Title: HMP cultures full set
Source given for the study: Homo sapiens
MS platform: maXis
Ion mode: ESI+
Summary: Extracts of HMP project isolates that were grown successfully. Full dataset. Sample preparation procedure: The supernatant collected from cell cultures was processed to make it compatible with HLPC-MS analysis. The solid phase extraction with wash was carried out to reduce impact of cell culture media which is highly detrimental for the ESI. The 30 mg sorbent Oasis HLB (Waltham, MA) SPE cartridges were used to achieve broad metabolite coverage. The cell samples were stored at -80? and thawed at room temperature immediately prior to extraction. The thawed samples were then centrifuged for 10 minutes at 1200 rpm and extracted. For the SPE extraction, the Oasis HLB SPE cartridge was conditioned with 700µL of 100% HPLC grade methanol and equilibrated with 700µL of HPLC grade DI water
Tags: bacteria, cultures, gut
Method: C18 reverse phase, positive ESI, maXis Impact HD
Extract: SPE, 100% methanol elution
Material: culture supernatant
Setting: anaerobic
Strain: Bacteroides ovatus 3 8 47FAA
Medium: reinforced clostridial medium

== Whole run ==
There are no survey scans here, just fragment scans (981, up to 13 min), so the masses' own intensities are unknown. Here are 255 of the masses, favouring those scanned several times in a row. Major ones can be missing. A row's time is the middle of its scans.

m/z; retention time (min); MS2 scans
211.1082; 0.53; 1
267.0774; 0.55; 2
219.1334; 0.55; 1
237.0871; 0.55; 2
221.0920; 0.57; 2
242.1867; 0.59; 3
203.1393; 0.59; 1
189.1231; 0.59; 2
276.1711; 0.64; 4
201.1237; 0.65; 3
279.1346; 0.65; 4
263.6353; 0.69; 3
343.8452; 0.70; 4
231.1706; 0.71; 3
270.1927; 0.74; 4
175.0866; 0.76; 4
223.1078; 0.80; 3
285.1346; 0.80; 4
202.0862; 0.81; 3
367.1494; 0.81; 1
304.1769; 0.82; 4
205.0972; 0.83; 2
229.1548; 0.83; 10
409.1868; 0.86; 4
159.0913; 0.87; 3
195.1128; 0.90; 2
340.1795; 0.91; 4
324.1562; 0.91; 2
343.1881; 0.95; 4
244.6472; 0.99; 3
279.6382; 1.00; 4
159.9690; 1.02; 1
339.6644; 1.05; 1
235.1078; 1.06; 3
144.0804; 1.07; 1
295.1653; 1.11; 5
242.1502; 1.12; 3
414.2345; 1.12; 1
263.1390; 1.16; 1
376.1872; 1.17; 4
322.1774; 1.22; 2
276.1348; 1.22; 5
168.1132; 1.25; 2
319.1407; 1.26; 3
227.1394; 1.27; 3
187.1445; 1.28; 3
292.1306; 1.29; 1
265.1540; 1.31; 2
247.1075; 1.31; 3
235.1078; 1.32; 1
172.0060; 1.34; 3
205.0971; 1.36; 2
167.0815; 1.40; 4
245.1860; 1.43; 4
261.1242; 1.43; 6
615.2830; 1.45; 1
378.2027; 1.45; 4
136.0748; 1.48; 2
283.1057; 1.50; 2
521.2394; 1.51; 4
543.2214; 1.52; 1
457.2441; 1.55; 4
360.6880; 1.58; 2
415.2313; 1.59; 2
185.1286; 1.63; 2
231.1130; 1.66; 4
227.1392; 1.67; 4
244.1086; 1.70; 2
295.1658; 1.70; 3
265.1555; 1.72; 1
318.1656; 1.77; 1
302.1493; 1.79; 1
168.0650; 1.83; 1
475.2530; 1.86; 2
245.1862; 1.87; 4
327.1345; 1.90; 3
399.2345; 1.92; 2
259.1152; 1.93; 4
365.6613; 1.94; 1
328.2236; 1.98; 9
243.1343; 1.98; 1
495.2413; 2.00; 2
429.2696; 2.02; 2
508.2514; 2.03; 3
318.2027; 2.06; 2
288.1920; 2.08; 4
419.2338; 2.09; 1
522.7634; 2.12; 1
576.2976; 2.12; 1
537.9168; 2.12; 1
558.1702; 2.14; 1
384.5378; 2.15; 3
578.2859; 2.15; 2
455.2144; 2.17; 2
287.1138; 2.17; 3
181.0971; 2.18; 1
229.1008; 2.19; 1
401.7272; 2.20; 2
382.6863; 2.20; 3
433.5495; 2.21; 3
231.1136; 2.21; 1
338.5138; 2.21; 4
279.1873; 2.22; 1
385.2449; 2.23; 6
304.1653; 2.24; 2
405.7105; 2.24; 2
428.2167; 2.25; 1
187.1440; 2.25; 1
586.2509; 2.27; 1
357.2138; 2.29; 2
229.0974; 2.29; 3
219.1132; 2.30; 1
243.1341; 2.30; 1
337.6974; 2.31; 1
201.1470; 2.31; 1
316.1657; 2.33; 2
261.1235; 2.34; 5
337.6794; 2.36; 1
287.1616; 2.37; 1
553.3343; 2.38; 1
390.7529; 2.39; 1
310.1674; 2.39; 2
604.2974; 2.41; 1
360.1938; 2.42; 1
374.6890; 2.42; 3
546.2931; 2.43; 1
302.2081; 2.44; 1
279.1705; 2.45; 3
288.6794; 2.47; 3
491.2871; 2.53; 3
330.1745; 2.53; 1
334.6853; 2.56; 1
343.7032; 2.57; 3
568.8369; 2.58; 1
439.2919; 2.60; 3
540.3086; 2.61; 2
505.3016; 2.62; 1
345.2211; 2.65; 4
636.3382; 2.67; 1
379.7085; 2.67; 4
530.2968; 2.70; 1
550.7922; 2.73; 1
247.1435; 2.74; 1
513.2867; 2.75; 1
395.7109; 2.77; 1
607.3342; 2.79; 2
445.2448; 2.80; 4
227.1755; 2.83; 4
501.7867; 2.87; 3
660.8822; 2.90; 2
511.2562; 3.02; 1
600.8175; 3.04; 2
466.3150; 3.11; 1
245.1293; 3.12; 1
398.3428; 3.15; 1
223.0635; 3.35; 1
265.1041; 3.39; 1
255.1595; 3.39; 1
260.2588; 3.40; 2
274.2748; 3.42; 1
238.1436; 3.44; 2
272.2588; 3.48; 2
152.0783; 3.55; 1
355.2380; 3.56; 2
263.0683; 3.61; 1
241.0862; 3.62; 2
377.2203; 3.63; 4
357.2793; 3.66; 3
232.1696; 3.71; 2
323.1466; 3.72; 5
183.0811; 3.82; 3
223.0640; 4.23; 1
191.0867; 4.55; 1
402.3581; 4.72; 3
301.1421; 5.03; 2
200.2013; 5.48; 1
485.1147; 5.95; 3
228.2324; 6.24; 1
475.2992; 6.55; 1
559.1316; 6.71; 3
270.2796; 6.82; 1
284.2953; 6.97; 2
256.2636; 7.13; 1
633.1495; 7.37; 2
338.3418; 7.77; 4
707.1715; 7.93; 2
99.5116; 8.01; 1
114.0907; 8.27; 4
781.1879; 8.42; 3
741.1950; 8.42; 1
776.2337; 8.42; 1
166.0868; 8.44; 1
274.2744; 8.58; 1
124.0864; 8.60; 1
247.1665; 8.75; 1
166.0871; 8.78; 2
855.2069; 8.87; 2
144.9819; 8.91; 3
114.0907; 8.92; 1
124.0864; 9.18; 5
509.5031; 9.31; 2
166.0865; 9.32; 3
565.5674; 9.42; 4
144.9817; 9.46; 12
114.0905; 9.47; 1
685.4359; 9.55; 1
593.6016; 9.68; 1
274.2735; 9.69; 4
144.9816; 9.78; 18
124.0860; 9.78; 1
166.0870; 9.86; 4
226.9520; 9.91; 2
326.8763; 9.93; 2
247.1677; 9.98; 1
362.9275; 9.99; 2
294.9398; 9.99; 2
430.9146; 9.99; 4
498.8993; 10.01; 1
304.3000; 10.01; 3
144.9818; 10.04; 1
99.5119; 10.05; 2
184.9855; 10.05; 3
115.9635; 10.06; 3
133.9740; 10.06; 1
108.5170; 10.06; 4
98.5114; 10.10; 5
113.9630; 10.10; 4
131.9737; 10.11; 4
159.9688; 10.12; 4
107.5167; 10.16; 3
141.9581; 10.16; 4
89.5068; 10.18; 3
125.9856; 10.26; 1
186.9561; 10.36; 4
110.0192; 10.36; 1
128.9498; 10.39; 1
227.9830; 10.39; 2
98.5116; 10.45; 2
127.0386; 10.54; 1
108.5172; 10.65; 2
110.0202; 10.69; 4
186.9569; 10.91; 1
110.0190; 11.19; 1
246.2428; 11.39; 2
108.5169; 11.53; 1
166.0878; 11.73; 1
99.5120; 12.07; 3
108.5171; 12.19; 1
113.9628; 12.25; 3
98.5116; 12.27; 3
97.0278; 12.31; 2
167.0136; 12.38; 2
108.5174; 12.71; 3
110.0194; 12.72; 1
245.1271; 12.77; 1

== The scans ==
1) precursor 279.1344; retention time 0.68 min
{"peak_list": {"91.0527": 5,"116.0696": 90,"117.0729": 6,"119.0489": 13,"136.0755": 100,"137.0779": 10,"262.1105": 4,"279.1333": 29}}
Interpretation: [M+H]+, C14H18N2O4, C(c1ccc(O)cc1)C(N)C(=O)N1CCCC1C(=O)O, tyrosyl-proline [level 2] Isomers are not excluded.
Peak assignments: 279.1333 precursor; 136.0755 C8H10NO+ tyrosine immonium; 119.0489 C8H7O+; 116.0696 C5H10NO2+ (piece *N1CCCC1C(=O)O); 91.0527 C7H7+ benzyl/tropylium

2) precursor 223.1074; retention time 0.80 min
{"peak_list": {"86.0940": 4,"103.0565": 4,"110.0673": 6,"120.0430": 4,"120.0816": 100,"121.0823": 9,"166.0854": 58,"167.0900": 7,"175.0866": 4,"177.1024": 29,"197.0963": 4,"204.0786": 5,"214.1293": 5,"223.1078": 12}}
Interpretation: Level 2: Glycyl-L-phenylalanine | C11H14N2O3 | [M+H]+ | NCC(=O)NC(Cc1ccccc1)C(=O)O.
Peak assignments: 223.1078 precursor; 177.1024 C10H13N2O+ (CH2O2 lost); 166.0854 C9H12NO2+ (piece *NC(Cc1ccccc1)C(=O)O)

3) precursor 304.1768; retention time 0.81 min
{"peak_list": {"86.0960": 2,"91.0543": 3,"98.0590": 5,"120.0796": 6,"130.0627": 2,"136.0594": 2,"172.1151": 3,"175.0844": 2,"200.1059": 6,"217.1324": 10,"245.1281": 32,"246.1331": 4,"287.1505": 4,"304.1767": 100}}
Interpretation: [M+H]+ of C15H21N5O2; probably N=C(N)NCCCC1NC(=O)C(Cc2ccccc2)NC1=O or a near isomer. Confidence 0.74. Likely class: Carboxylic acids and derivatives.
Peak assignments: 304.1767 precursor; 287.1505 C15H19N4O2+ (NH3 lost); 245.1281 C14H17N2O2+ (CH5N3 lost); 217.1324 C13H17N2O+ (C2H5N3O lost); 200.1059 C13H14NO+; 120.0796 C8H10N+; 98.0590 C5H8NO+; 91.0543 C7H7+; 86.0960 C5H12N+

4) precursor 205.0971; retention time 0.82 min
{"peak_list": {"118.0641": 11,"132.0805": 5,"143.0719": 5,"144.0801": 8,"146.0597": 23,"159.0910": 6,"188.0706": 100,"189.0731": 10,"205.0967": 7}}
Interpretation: Tryptophan, C11H12N2O2, [M+H]+, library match (level 2). SMILES NC(Cc1c[nH]c2ccccc12)C(=O)O Could also be O=C(O)CNCc1c[nH]c2ccccc12.
Peak assignments: 205.0967 precursor; 188.0706 C11H10NO2+ (NH3 lost); 159.0910 C10H11N2+ (CH2O2 lost); 146.0597 C9H8NO+ (C2H5NO lost); 144.0801 C10H10N+ (CH3NO2 lost); 132.0805 C9H10N+ (C2H3NO2 lost); 118.0641 C8H8N+ (C3H5NO2 lost)

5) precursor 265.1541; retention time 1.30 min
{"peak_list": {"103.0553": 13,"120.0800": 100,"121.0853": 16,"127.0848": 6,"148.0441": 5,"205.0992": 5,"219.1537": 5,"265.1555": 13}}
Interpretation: [M+H]+ of C14H20N2O3; probably Phenylalanylvaline, CC(C)C(NC(=O)C(N)Cc1ccccc1)C(=O)O or a near isomer. Confidence 0.75. Likely class: Carboxylic acids and derivatives. This scan alone may not settle the call.
Peak assignments: 265.1555 precursor; 127.0848 C6H11N2O+; 120.0800 C8H10N+

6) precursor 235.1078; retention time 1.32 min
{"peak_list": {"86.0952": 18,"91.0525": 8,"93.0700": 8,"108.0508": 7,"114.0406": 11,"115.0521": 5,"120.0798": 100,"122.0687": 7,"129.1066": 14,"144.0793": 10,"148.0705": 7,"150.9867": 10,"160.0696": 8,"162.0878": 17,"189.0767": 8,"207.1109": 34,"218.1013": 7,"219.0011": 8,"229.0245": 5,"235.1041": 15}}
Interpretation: Tentatively CYCLO(-PHE-SER), O=C1NC(Cc2ccccc2)C(=O)NC1CO or a related isomer (C12H14N2O3, [M+H]+). Confidence 0.57. Likely class: Carboxylic acids and derivatives. This scan alone may not settle the call.
Peak assignments: 235.1041 precursor; 207.1109 C11H15N2O2+ (CO lost); 144.0793 C10H10N+ (C2H5NO3 lost); 120.0798 C8H10N+; 93.0700 C7H9+

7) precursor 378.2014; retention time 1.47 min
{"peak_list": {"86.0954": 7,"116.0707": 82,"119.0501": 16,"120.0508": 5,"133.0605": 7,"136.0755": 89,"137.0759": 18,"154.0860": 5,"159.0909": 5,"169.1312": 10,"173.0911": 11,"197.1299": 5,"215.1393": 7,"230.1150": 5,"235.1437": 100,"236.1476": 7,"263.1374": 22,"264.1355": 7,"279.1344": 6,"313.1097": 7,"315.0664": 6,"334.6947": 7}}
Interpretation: Tentatively Tyr-Val-Pro, CC(C)C(NC(=O)C(N)Cc1ccc(O)cc1)C(=O)N1CCCC1C(=O)O or a related isomer (C19H27N3O5, [M+H]+). Confidence 0.65. Likely class: Carboxylic acids and derivatives.
Peak assignments: 264.1355 C18H18NO+; 263.1374 C14H19N2O3+; 235.1437 C13H19N2O2+; 230.1150 C14H16NO2+; 215.1393 C10H19N2O3+; 173.0911 C7H13N2O3+; 159.0909 C10H11N2+; 154.0860 C8H12NO2+; 136.0755 C8H10NO+; 133.0605 C4H9N2O3+; 116.0707 C5H10NO2+; 86.0954 C5H12N+

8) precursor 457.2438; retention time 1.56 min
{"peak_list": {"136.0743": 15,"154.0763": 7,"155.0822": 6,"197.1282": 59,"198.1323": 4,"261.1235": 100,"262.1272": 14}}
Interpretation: Tentatively Mabetailiamide, CC(C)C1NC(=O)C2CCCN2C(=O)C(Cc2ccc(O)cc2)NC(=O)C2CCCN2C1=O or a related isomer (C24H32N4O5, [M+H]+). Confidence 0.58. Likely class: Carboxylic acids and derivatives.
Peak assignments: 261.1235 C14H17N2O3+; 197.1282 C10H17N2O2+; 136.0743 C8H10NO+

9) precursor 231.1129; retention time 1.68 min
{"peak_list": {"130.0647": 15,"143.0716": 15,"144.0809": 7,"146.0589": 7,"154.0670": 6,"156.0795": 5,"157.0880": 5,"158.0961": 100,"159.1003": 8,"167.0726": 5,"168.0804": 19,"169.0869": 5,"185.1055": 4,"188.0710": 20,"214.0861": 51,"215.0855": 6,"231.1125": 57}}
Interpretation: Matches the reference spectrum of Tetrahydroharman-3-carboxylic acid. Formula C13H14N2O2, ion [M+H]+, structure O=C(O)C1Cc2c([nH]c3ccccc23)C(C)N1. A positional isomer or stereoisomer could give the same spectrum. Belongs to Alkaloids and derivatives / Harmala alkaloids.
Peak assignments: 231.1125 precursor; 214.0861 C13H12NO2+ (NH3 lost); 185.1055 C12H13N2+ (CH2O2 lost); 168.0804 C12H10N+ (CH5NO2 lost); 158.0961 C11H12N+ (C2H3NO2 lost); 156.0795 C11H10N+ (C2H5NO2 lost); 146.0589 C9H8NO+ (C4H7NO lost); 144.0809 C10H10N+ (C3H5NO2 lost); 143.0716 C10H9N+•; 130.0647 C9H8N+ indolylmethyl (quinolinium)

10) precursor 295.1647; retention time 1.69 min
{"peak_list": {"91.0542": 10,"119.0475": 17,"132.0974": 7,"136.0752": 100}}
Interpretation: Formula C15H22N2O4, ion [M+H]+. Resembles H-Tyr-Leu-OH (c1cc(CC(N)C(=O)NC(CC(C)C)C(=O)O)ccc1O) but not peak for peak; possibly an isomer. The spectrum does not separate it from H-Tyr-Ile-OH (CCC(C)C(NC(=O)C(N)Cc1ccc(O)cc1)C(=O)O).
Peak assignments: 136.0752 C8H10NO+; 119.0475 C8H7O+; 91.0542 C7H7+

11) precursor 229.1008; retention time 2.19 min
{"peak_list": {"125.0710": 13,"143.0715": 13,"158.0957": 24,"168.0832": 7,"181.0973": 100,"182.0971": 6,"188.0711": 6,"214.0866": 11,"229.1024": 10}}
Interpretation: Tentatively cyclo(methionylpropyl), CSCCC1NC(=O)C2CCCN2C1=O or a related isomer (C10H16N2O2S, [M+H]+). Confidence 0.63. Likely class: Carboxylic acids and derivatives.
Peak assignments: 181.0973 C9H13N2O2+ (CH4S lost); 168.0832 C9H14NS+ (CH3NO2 lost); 143.0715 C10H9N+•; 125.0710 C6H9N2O+

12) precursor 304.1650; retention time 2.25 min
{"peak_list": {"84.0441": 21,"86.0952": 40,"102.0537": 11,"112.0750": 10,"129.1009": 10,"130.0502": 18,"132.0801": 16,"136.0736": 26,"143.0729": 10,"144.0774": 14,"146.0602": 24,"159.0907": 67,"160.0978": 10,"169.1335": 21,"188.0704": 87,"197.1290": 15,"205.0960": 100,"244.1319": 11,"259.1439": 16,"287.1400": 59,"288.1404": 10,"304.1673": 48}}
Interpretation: Tentatively Val-trp, CC(C)C(N)C(=O)NC(Cc1c[nH]c2ccccc12)C(=O)O or a related isomer (C16H21N3O3, [M+H]+). Confidence 0.57. Likely class: Carboxylic acids and derivatives.
Peak assignments: 304.1673 precursor; 259.1439 C15H19N2O2+ (CH3NO lost); 244.1319 C15H18NO2+ (CH4N2O lost); 205.0960 C11H13N2O2+ (C5H9NO lost); 188.0704 C11H10NO2+; 169.1335 C9H17N2O+; 160.0978 C10H12N2+•; 159.0907 C10H11N2+; 146.0602 C9H8NO+; 143.0729 C10H9N+•; 132.0801 C9H10N+; 130.0502 C5H8NO3+; 129.1009 C6H13N2O+; 112.0750 C6H10NO+; 102.0537 C4H8NO2+; 86.0952 C5H12N+; 84.0441 C4H6NO+

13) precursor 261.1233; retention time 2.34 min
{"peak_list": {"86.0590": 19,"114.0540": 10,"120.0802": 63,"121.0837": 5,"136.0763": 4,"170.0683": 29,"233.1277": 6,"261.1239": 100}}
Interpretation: Tentative: cyclo(Phe-4-Hyp) (C14H16N2O3, [M+H]+), C1(Cc2ccccc2)NC(=O)C2CC(O)CN2C1=O, or a close isomer.
Peak assignments: 261.1239 precursor; 233.1277 C13H17N2O2+ (CO lost); 170.0683 C7H10N2O3+•; 120.0802 C8H10N+; 114.0540 C5H8NO2+

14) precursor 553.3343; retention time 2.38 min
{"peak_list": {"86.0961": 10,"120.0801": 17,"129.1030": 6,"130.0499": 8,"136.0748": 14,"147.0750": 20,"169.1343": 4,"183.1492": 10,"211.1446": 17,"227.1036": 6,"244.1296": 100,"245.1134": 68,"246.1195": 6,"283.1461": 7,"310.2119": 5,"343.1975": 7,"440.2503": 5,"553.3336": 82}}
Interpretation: Tentatively CC(C)CC(N)C(=O)N1CCCC1C(=O)NC(C(=O)N1CCCC1C(=O)NC(CCC(N)=O)C(=O)O)C(C)C or a related isomer (C26H44N6O7, [M+H]+). Confidence 0.58.
Peak assignments: 553.3336 precursor; 310.2119 C16H28N3O3+; 283.1461 C22H19+; 227.1036 C11H11N6+; 183.1492 C10H19N2O+; 147.0750 C5H11N2O3+; 136.0748 C8H10NO+; 130.0499 C5H8NO3+; 120.0801 C8H10N+; 86.0961 C5H12N+

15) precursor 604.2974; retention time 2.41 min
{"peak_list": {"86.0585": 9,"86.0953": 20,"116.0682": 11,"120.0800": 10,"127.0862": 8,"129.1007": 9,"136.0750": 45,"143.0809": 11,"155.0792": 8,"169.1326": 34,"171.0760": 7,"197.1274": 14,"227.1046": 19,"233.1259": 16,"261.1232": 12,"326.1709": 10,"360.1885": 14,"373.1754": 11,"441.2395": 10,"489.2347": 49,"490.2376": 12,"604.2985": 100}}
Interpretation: Tentatively beta-casochemotide-1, CC(C)C(NC(=O)C1CCCN1C(=O)C(N)Cc1ccc(O)cc1)C(=O)NC(CCC(=O)O)C(=O)N1CCCC1C(=O)O or a related isomer (C29H41N5O9, [M+H]+). Confidence 0.53. Likely class: Polypeptides.
Peak assignments: 604.2985 precursor; 373.1754 C20H25N2O5+; 261.1232 C14H17N2O3+; 227.1046 C15H15O2+; 197.1274 C10H17N2O2+; 171.0760 C7H11N2O3+; 169.1326 C9H17N2O+; 155.0792 C5H9N5O+•; 143.0809 C6H11N2O2+; 136.0750 C8H10NO+; 129.1007 C6H13N2O+; 127.0862 C6H11N2O+; 120.0800 C8H10N+; 86.0953 C5H12N+

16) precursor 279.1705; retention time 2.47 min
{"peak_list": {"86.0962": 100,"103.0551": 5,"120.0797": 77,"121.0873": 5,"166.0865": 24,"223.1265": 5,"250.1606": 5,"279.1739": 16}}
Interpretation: C15H22N2O3, [M+H]+: H-Leu-Phe-OH or an isomer (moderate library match). CC(C)CC(N)C(=O)NC(Cc1ccccc1)C(=O)O.
Peak assignments: 166.0865 C9H12NO2+; 120.0797 C8H10N+; 86.0962 C5H12N+

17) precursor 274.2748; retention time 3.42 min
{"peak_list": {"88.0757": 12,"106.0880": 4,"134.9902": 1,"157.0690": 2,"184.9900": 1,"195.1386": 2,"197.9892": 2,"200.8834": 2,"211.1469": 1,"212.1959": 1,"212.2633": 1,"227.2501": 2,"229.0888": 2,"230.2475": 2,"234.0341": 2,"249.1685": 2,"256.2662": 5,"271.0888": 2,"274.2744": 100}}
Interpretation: Tentatively Lauryldiethanolamine, CCCCCCCCCCCCN(CCO)CCO or a related isomer (C16H35NO2, [M+H]+).

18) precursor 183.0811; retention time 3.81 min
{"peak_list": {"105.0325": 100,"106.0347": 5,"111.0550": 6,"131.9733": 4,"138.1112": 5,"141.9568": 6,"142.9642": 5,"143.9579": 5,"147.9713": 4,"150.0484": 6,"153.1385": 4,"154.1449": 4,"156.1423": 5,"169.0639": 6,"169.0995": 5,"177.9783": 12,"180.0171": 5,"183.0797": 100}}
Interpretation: Likely Benzophenone, O=C(c1ccccc1)c1ccccc1 (C13H10O, [M+H]+). Confidence 0.87. Likely class: Benzene and substituted derivatives. This scan alone may not settle the call.
Peak assignments: 183.0797 precursor; 169.0639 C12H9O+ (CH2 lost); 105.0325 C7H5O+ benzoyl
Ranked candidates for C13H10O [M+H]+: Benzophenone, O=C(c1ccccc1)c1ccccc1 (0.87); other (0.13)

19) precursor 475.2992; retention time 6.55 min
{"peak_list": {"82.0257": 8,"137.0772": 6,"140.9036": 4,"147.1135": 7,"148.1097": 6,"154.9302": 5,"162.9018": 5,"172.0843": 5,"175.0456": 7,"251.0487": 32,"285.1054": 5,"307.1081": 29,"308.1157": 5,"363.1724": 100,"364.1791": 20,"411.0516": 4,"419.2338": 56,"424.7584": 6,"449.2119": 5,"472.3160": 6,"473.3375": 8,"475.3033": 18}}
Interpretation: [M+H]+ of C28H43O4P; best candidate, uncertain: bis(2,4-ditert-butylphenyl) hydrogen phosphate, CC(C)(C)c1ccc(OP(=O)(O)Oc2ccc(C(C)(C)C)cc2C(C)(C)C)c(C(C)(C)C)c1. Confidence 0.53.
Peak assignments: 419.2338 C24H36O4P+ (C4H8 lost); 364.1791 C20H29O4P+•; 363.1724 C20H28O4P+; 307.1081 C16H20O4P+
Ranked candidates for C28H43O4P [M+H]+: bis(2,4-ditert-butylphenyl) hydrogen phosphate, CC(C)(C)c1ccc(OP(=O)(O)Oc2ccc(C(C)(C)C)cc2C(C)(C)C)c(C(C)(C)C)c1 (0.53); bis(3,5-ditert-butylphenyl) hydrogen phosphate, CC(C)(C)c1cc(OP(=O)(O)Oc2cc(C(C)(C)C)cc(C(C)(C)C)c2)cc(C(C)(C)C)c1 (0.04); other (0.43)

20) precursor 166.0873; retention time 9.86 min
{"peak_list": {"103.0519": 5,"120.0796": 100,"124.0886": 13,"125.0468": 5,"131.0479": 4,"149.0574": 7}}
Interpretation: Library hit: Phenylalanine; C9H11NO2; [M+H]+; NC(Cc1ccccc1)C(=O)O. Belongs to Carboxylic acids and derivatives.
Peak assignments: 131.0479 C9H7O+ (H2O + NH3 lost); 120.0796 C8H10N+ (CH2O2 lost)

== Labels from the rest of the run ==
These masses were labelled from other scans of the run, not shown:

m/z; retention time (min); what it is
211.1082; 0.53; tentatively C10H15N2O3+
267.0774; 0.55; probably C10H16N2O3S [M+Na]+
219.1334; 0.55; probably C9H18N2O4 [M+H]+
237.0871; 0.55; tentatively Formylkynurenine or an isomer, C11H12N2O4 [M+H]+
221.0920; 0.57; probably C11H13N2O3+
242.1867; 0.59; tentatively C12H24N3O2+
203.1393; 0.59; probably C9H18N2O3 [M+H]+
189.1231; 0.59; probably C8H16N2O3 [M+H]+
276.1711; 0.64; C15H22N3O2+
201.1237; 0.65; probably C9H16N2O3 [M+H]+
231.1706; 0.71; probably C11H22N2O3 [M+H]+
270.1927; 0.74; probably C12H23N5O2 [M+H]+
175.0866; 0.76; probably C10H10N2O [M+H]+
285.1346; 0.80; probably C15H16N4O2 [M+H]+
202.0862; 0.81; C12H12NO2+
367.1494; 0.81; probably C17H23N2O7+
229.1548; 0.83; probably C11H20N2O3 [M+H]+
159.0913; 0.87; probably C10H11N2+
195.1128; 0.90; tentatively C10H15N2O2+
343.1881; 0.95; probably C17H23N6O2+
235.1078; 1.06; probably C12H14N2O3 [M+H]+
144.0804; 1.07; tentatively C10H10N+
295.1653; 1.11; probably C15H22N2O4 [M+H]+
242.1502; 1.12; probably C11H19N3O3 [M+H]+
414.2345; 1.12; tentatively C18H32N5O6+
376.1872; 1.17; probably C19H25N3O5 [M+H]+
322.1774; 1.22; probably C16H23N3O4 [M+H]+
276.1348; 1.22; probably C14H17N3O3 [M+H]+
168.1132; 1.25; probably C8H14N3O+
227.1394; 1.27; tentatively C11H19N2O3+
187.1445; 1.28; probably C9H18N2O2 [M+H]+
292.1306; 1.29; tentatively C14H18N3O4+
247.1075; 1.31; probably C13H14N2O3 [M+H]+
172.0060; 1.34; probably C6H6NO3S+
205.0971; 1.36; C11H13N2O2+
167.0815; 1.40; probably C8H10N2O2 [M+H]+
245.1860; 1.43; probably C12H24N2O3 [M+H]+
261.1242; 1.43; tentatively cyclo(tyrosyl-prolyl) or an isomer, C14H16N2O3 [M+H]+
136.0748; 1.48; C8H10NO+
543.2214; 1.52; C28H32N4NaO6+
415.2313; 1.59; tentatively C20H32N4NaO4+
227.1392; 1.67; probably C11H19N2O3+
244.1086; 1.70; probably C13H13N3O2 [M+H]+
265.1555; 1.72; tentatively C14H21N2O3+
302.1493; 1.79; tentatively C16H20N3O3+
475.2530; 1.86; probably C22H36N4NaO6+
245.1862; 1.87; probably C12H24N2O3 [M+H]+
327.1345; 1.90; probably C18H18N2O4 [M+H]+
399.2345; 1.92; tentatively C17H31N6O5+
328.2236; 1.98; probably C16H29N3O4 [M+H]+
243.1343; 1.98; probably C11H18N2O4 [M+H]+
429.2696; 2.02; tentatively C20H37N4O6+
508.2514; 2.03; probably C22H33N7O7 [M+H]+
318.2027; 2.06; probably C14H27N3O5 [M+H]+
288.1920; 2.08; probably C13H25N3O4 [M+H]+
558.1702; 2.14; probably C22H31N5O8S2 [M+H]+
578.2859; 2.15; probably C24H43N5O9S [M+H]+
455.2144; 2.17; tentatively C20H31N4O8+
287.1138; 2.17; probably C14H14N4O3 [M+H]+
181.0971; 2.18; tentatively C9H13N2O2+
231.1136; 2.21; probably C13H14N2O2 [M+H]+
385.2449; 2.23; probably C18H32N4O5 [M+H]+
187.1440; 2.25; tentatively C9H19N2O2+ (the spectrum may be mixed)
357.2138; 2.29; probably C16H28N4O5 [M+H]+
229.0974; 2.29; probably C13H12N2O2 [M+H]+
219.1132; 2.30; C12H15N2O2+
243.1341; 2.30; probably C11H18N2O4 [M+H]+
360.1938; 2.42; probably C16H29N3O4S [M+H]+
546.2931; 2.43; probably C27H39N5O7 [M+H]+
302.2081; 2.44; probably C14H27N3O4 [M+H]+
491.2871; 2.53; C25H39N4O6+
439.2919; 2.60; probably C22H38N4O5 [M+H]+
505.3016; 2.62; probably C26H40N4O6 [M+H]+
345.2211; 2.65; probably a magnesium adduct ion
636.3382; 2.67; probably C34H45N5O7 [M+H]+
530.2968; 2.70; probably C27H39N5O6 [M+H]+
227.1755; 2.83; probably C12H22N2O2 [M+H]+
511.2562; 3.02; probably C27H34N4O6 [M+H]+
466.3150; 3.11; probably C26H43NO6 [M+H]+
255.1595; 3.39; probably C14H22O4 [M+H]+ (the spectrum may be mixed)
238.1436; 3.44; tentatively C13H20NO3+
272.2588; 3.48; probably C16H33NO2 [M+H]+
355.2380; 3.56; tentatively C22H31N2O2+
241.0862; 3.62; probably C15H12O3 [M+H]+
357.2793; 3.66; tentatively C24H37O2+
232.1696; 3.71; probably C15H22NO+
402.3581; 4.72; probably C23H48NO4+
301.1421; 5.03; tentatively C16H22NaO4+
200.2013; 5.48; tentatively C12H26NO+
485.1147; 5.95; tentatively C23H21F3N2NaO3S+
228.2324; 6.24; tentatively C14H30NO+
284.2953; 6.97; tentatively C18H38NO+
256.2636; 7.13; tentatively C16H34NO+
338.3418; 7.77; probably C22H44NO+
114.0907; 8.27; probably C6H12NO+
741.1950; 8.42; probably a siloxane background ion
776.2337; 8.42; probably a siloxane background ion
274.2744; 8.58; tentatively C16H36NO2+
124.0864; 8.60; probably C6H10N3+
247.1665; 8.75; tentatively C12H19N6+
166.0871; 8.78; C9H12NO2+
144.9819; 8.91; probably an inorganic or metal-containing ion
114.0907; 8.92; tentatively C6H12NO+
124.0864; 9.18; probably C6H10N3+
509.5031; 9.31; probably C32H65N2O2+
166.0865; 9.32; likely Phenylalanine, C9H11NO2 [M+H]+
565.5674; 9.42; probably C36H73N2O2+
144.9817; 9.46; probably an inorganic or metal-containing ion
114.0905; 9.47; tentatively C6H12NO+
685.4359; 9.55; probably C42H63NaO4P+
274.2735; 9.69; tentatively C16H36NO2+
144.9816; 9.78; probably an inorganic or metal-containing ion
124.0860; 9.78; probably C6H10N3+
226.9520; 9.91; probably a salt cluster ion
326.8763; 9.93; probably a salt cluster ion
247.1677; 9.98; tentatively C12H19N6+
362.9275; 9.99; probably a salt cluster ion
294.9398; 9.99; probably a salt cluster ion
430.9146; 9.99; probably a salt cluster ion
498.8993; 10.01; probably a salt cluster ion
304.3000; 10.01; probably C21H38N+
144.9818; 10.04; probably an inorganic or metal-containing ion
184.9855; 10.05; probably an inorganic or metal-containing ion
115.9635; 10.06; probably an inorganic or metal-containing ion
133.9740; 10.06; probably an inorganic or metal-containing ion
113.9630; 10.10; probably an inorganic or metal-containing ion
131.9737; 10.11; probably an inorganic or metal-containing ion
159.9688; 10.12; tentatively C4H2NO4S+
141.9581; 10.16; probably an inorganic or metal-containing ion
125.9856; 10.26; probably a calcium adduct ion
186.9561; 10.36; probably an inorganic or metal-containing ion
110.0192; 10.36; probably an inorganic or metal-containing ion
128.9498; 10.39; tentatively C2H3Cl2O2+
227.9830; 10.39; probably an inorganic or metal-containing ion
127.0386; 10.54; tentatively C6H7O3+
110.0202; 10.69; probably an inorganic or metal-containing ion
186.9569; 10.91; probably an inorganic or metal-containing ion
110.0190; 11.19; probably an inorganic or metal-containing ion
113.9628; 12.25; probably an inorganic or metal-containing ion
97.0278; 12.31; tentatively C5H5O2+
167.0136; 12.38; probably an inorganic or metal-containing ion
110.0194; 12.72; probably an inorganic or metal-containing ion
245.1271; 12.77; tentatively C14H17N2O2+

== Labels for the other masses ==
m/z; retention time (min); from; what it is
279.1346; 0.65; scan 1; putatively tyrosyl-proline, C14H18N2O4 [M+H]+
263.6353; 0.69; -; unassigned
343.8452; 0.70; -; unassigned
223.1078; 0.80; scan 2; putatively Glycyl-L-phenylalanine, C11H14N2O3 [M+H]+
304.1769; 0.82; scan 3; likely N=C(N)NCCCC1NC(=O)C(Cc2ccccc2)NC1=O or an isomer, C15H21N5O2 [M+H]+
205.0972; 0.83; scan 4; putatively Tryptophan or an isomer, C11H12N2O2 [M+H]+
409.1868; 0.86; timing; probably [2M+H]+ of the molecule that gives 205.0972 (putatively Tryptophan or an isomer)
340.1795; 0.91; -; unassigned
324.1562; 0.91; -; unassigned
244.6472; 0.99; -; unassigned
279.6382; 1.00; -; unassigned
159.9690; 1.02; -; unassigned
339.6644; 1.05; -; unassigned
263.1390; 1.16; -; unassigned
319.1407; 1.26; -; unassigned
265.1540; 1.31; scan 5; likely Phenylalanylvaline or an isomer, C14H20N2O3 [M+H]+
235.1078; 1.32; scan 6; tentatively CYCLO(-PHE-SER) or an isomer, C12H14N2O3 [M+H]+
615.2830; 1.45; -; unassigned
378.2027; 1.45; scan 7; tentatively Tyr-Val-Pro or an isomer, C19H27N3O5 [M+H]+
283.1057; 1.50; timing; probably [M+Na]+ of the molecule that gives 261.1242 (tentatively cyclo(tyrosyl-prolyl) or an isomer)
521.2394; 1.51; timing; probably [2M+H]+ of the molecule that gives 261.1242 (tentatively cyclo(tyrosyl-prolyl) or an isomer)
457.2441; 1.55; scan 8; tentatively Mabetailiamide or an isomer, C24H32N4O5 [M+H]+
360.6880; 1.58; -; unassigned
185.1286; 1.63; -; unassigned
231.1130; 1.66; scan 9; putatively Tetrahydroharman-3-carboxylic acid, C13H14N2O2 [M+H]+
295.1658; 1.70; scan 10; tentatively H-Tyr-Leu-OH or an isomer, C15H22N2O4 [M+H]+
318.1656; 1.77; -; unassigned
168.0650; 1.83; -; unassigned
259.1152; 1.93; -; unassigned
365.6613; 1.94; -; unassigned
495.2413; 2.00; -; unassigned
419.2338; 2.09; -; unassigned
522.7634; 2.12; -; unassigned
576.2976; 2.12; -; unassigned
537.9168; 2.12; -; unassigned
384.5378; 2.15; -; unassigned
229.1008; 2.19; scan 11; tentatively cyclo(methionylpropyl) or an isomer, C10H16N2O2S [M+H]+
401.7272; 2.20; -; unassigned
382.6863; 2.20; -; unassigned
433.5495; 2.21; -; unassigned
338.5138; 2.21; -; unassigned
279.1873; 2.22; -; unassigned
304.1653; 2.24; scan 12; tentatively Val-trp or an isomer, C16H21N3O3 [M+H]+
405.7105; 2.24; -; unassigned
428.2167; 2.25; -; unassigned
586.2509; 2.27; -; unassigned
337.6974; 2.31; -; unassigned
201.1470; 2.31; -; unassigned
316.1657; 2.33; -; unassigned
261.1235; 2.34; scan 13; tentatively cyclo(Phe-4-Hyp) or an isomer, C14H16N2O3 [M+H]+
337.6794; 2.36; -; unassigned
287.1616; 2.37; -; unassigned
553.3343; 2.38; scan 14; tentatively CC(C)CC(N)C(=O)N1CCCC1C(=O)NC(C(=O)N1CCCC1C(=O)NC(CCC(N)=O)C(=O)O)C(C)C or an isomer, C26H44N6O7 [M+H]+
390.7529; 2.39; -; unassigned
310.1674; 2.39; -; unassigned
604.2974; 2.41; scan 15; tentatively beta-casochemotide-1 or an isomer, C29H41N5O9 [M+H]+
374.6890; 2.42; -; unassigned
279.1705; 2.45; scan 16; tentatively H-Leu-Phe-OH or an isomer, C15H22N2O3 [M+H]+
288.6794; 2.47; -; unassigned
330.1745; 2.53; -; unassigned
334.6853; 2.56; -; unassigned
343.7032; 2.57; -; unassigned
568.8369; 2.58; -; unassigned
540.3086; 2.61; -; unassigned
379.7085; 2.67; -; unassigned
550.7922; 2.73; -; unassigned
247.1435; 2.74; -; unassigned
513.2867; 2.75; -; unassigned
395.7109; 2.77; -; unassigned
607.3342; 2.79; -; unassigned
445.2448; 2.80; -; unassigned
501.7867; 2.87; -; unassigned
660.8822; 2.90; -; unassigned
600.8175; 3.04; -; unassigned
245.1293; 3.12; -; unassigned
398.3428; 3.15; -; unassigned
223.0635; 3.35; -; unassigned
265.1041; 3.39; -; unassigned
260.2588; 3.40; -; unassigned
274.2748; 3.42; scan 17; tentatively Lauryldiethanolamine or an isomer, C16H35NO2 [M+H]+, usually a lab contaminant
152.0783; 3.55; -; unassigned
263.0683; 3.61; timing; probably [M+Na]+ of the molecule that gives 241.0862 (C15H12O3)
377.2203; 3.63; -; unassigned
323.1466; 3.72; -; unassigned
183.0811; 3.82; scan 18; likely Benzophenone, C13H10O [M+H]+, usually a lab contaminant
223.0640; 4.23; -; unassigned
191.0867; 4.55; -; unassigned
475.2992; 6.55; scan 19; tentatively bis(2,4-ditert-butylphenyl) hydrogen phosphate, C28H43O4P [M+H]+, usually a lab contaminant
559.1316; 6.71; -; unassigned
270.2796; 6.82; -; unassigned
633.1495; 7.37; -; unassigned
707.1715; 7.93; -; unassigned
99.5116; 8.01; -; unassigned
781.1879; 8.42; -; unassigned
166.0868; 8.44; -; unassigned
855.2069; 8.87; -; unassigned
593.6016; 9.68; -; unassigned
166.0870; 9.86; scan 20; putatively Phenylalanine, C9H11NO2 [M+H]+
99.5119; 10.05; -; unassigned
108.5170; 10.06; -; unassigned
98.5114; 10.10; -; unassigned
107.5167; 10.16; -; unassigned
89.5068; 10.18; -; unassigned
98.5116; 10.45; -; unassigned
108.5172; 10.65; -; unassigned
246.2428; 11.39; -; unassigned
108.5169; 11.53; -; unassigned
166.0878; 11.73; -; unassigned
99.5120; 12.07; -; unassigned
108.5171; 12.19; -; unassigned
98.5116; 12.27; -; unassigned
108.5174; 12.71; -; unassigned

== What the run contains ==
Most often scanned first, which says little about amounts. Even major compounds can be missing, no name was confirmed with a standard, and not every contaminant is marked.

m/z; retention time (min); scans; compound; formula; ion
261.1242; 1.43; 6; tentatively cyclo(tyrosyl-prolyl) or an isomer; C14H16N2O3; [M+H]+
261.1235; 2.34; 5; tentatively cyclo(Phe-4-Hyp) or an isomer; C14H16N2O3; [M+H]+
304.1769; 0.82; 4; likely N=C(N)NCCCC1NC(=O)C(Cc2ccccc2)NC1=O or an isomer; C15H21N5O2; [M+H]+
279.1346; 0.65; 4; putatively tyrosyl-proline; C14H18N2O4; [M+H]+
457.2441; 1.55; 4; tentatively Mabetailiamide or an isomer; C24H32N4O5; [M+H]+
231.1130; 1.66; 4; putatively Tetrahydroharman-3-carboxylic acid; C13H14N2O2; [M+H]+
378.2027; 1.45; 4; tentatively Tyr-Val-Pro or an isomer; C19H27N3O5; [M+H]+
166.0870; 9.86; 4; putatively Phenylalanine; C9H11NO2; [M+H]+
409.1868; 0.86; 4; putatively Tryptophan or an isomer; C11H12N2O2; probably [2M+H]+
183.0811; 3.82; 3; likely Benzophenone, usually a lab contaminant; C13H10O; [M+H]+
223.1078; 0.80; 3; putatively Glycyl-L-phenylalanine; C11H14N2O3; [M+H]+
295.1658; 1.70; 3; tentatively H-Tyr-Leu-OH or an isomer; C15H22N2O4; [M+H]+
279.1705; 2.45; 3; tentatively H-Leu-Phe-OH or an isomer; C15H22N2O3; [M+H]+
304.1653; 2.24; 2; tentatively Val-trp or an isomer; C16H21N3O3; [M+H]+
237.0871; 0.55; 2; tentatively Formylkynurenine or an isomer; C11H12N2O4; [M+H]+
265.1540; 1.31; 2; likely Phenylalanylvaline or an isomer; C14H20N2O3; [M+H]+
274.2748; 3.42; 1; tentatively Lauryldiethanolamine or an isomer, usually a lab contaminant; C16H35NO2; [M+H]+
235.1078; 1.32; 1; tentatively CYCLO(-PHE-SER) or an isomer; C12H14N2O3; [M+H]+
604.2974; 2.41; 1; tentatively beta-casochemotide-1 or an isomer; C29H41N5O9; [M+H]+
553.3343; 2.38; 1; tentatively CC(C)CC(N)C(=O)N1CCCC1C(=O)NC(C(=O)N1CCCC1C(=O)NC(CCC(N)=O)C(=O)O)C(C)C or an isomer; C26H44N6O7; [M+H]+
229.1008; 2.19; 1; tentatively cyclo(methionylpropyl) or an isomer; C10H16N2O2S; [M+H]+
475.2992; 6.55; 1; tentatively bis(2,4-ditert-butylphenyl) hydrogen phosphate, usually a lab contaminant; C28H43O4P; [M+H]+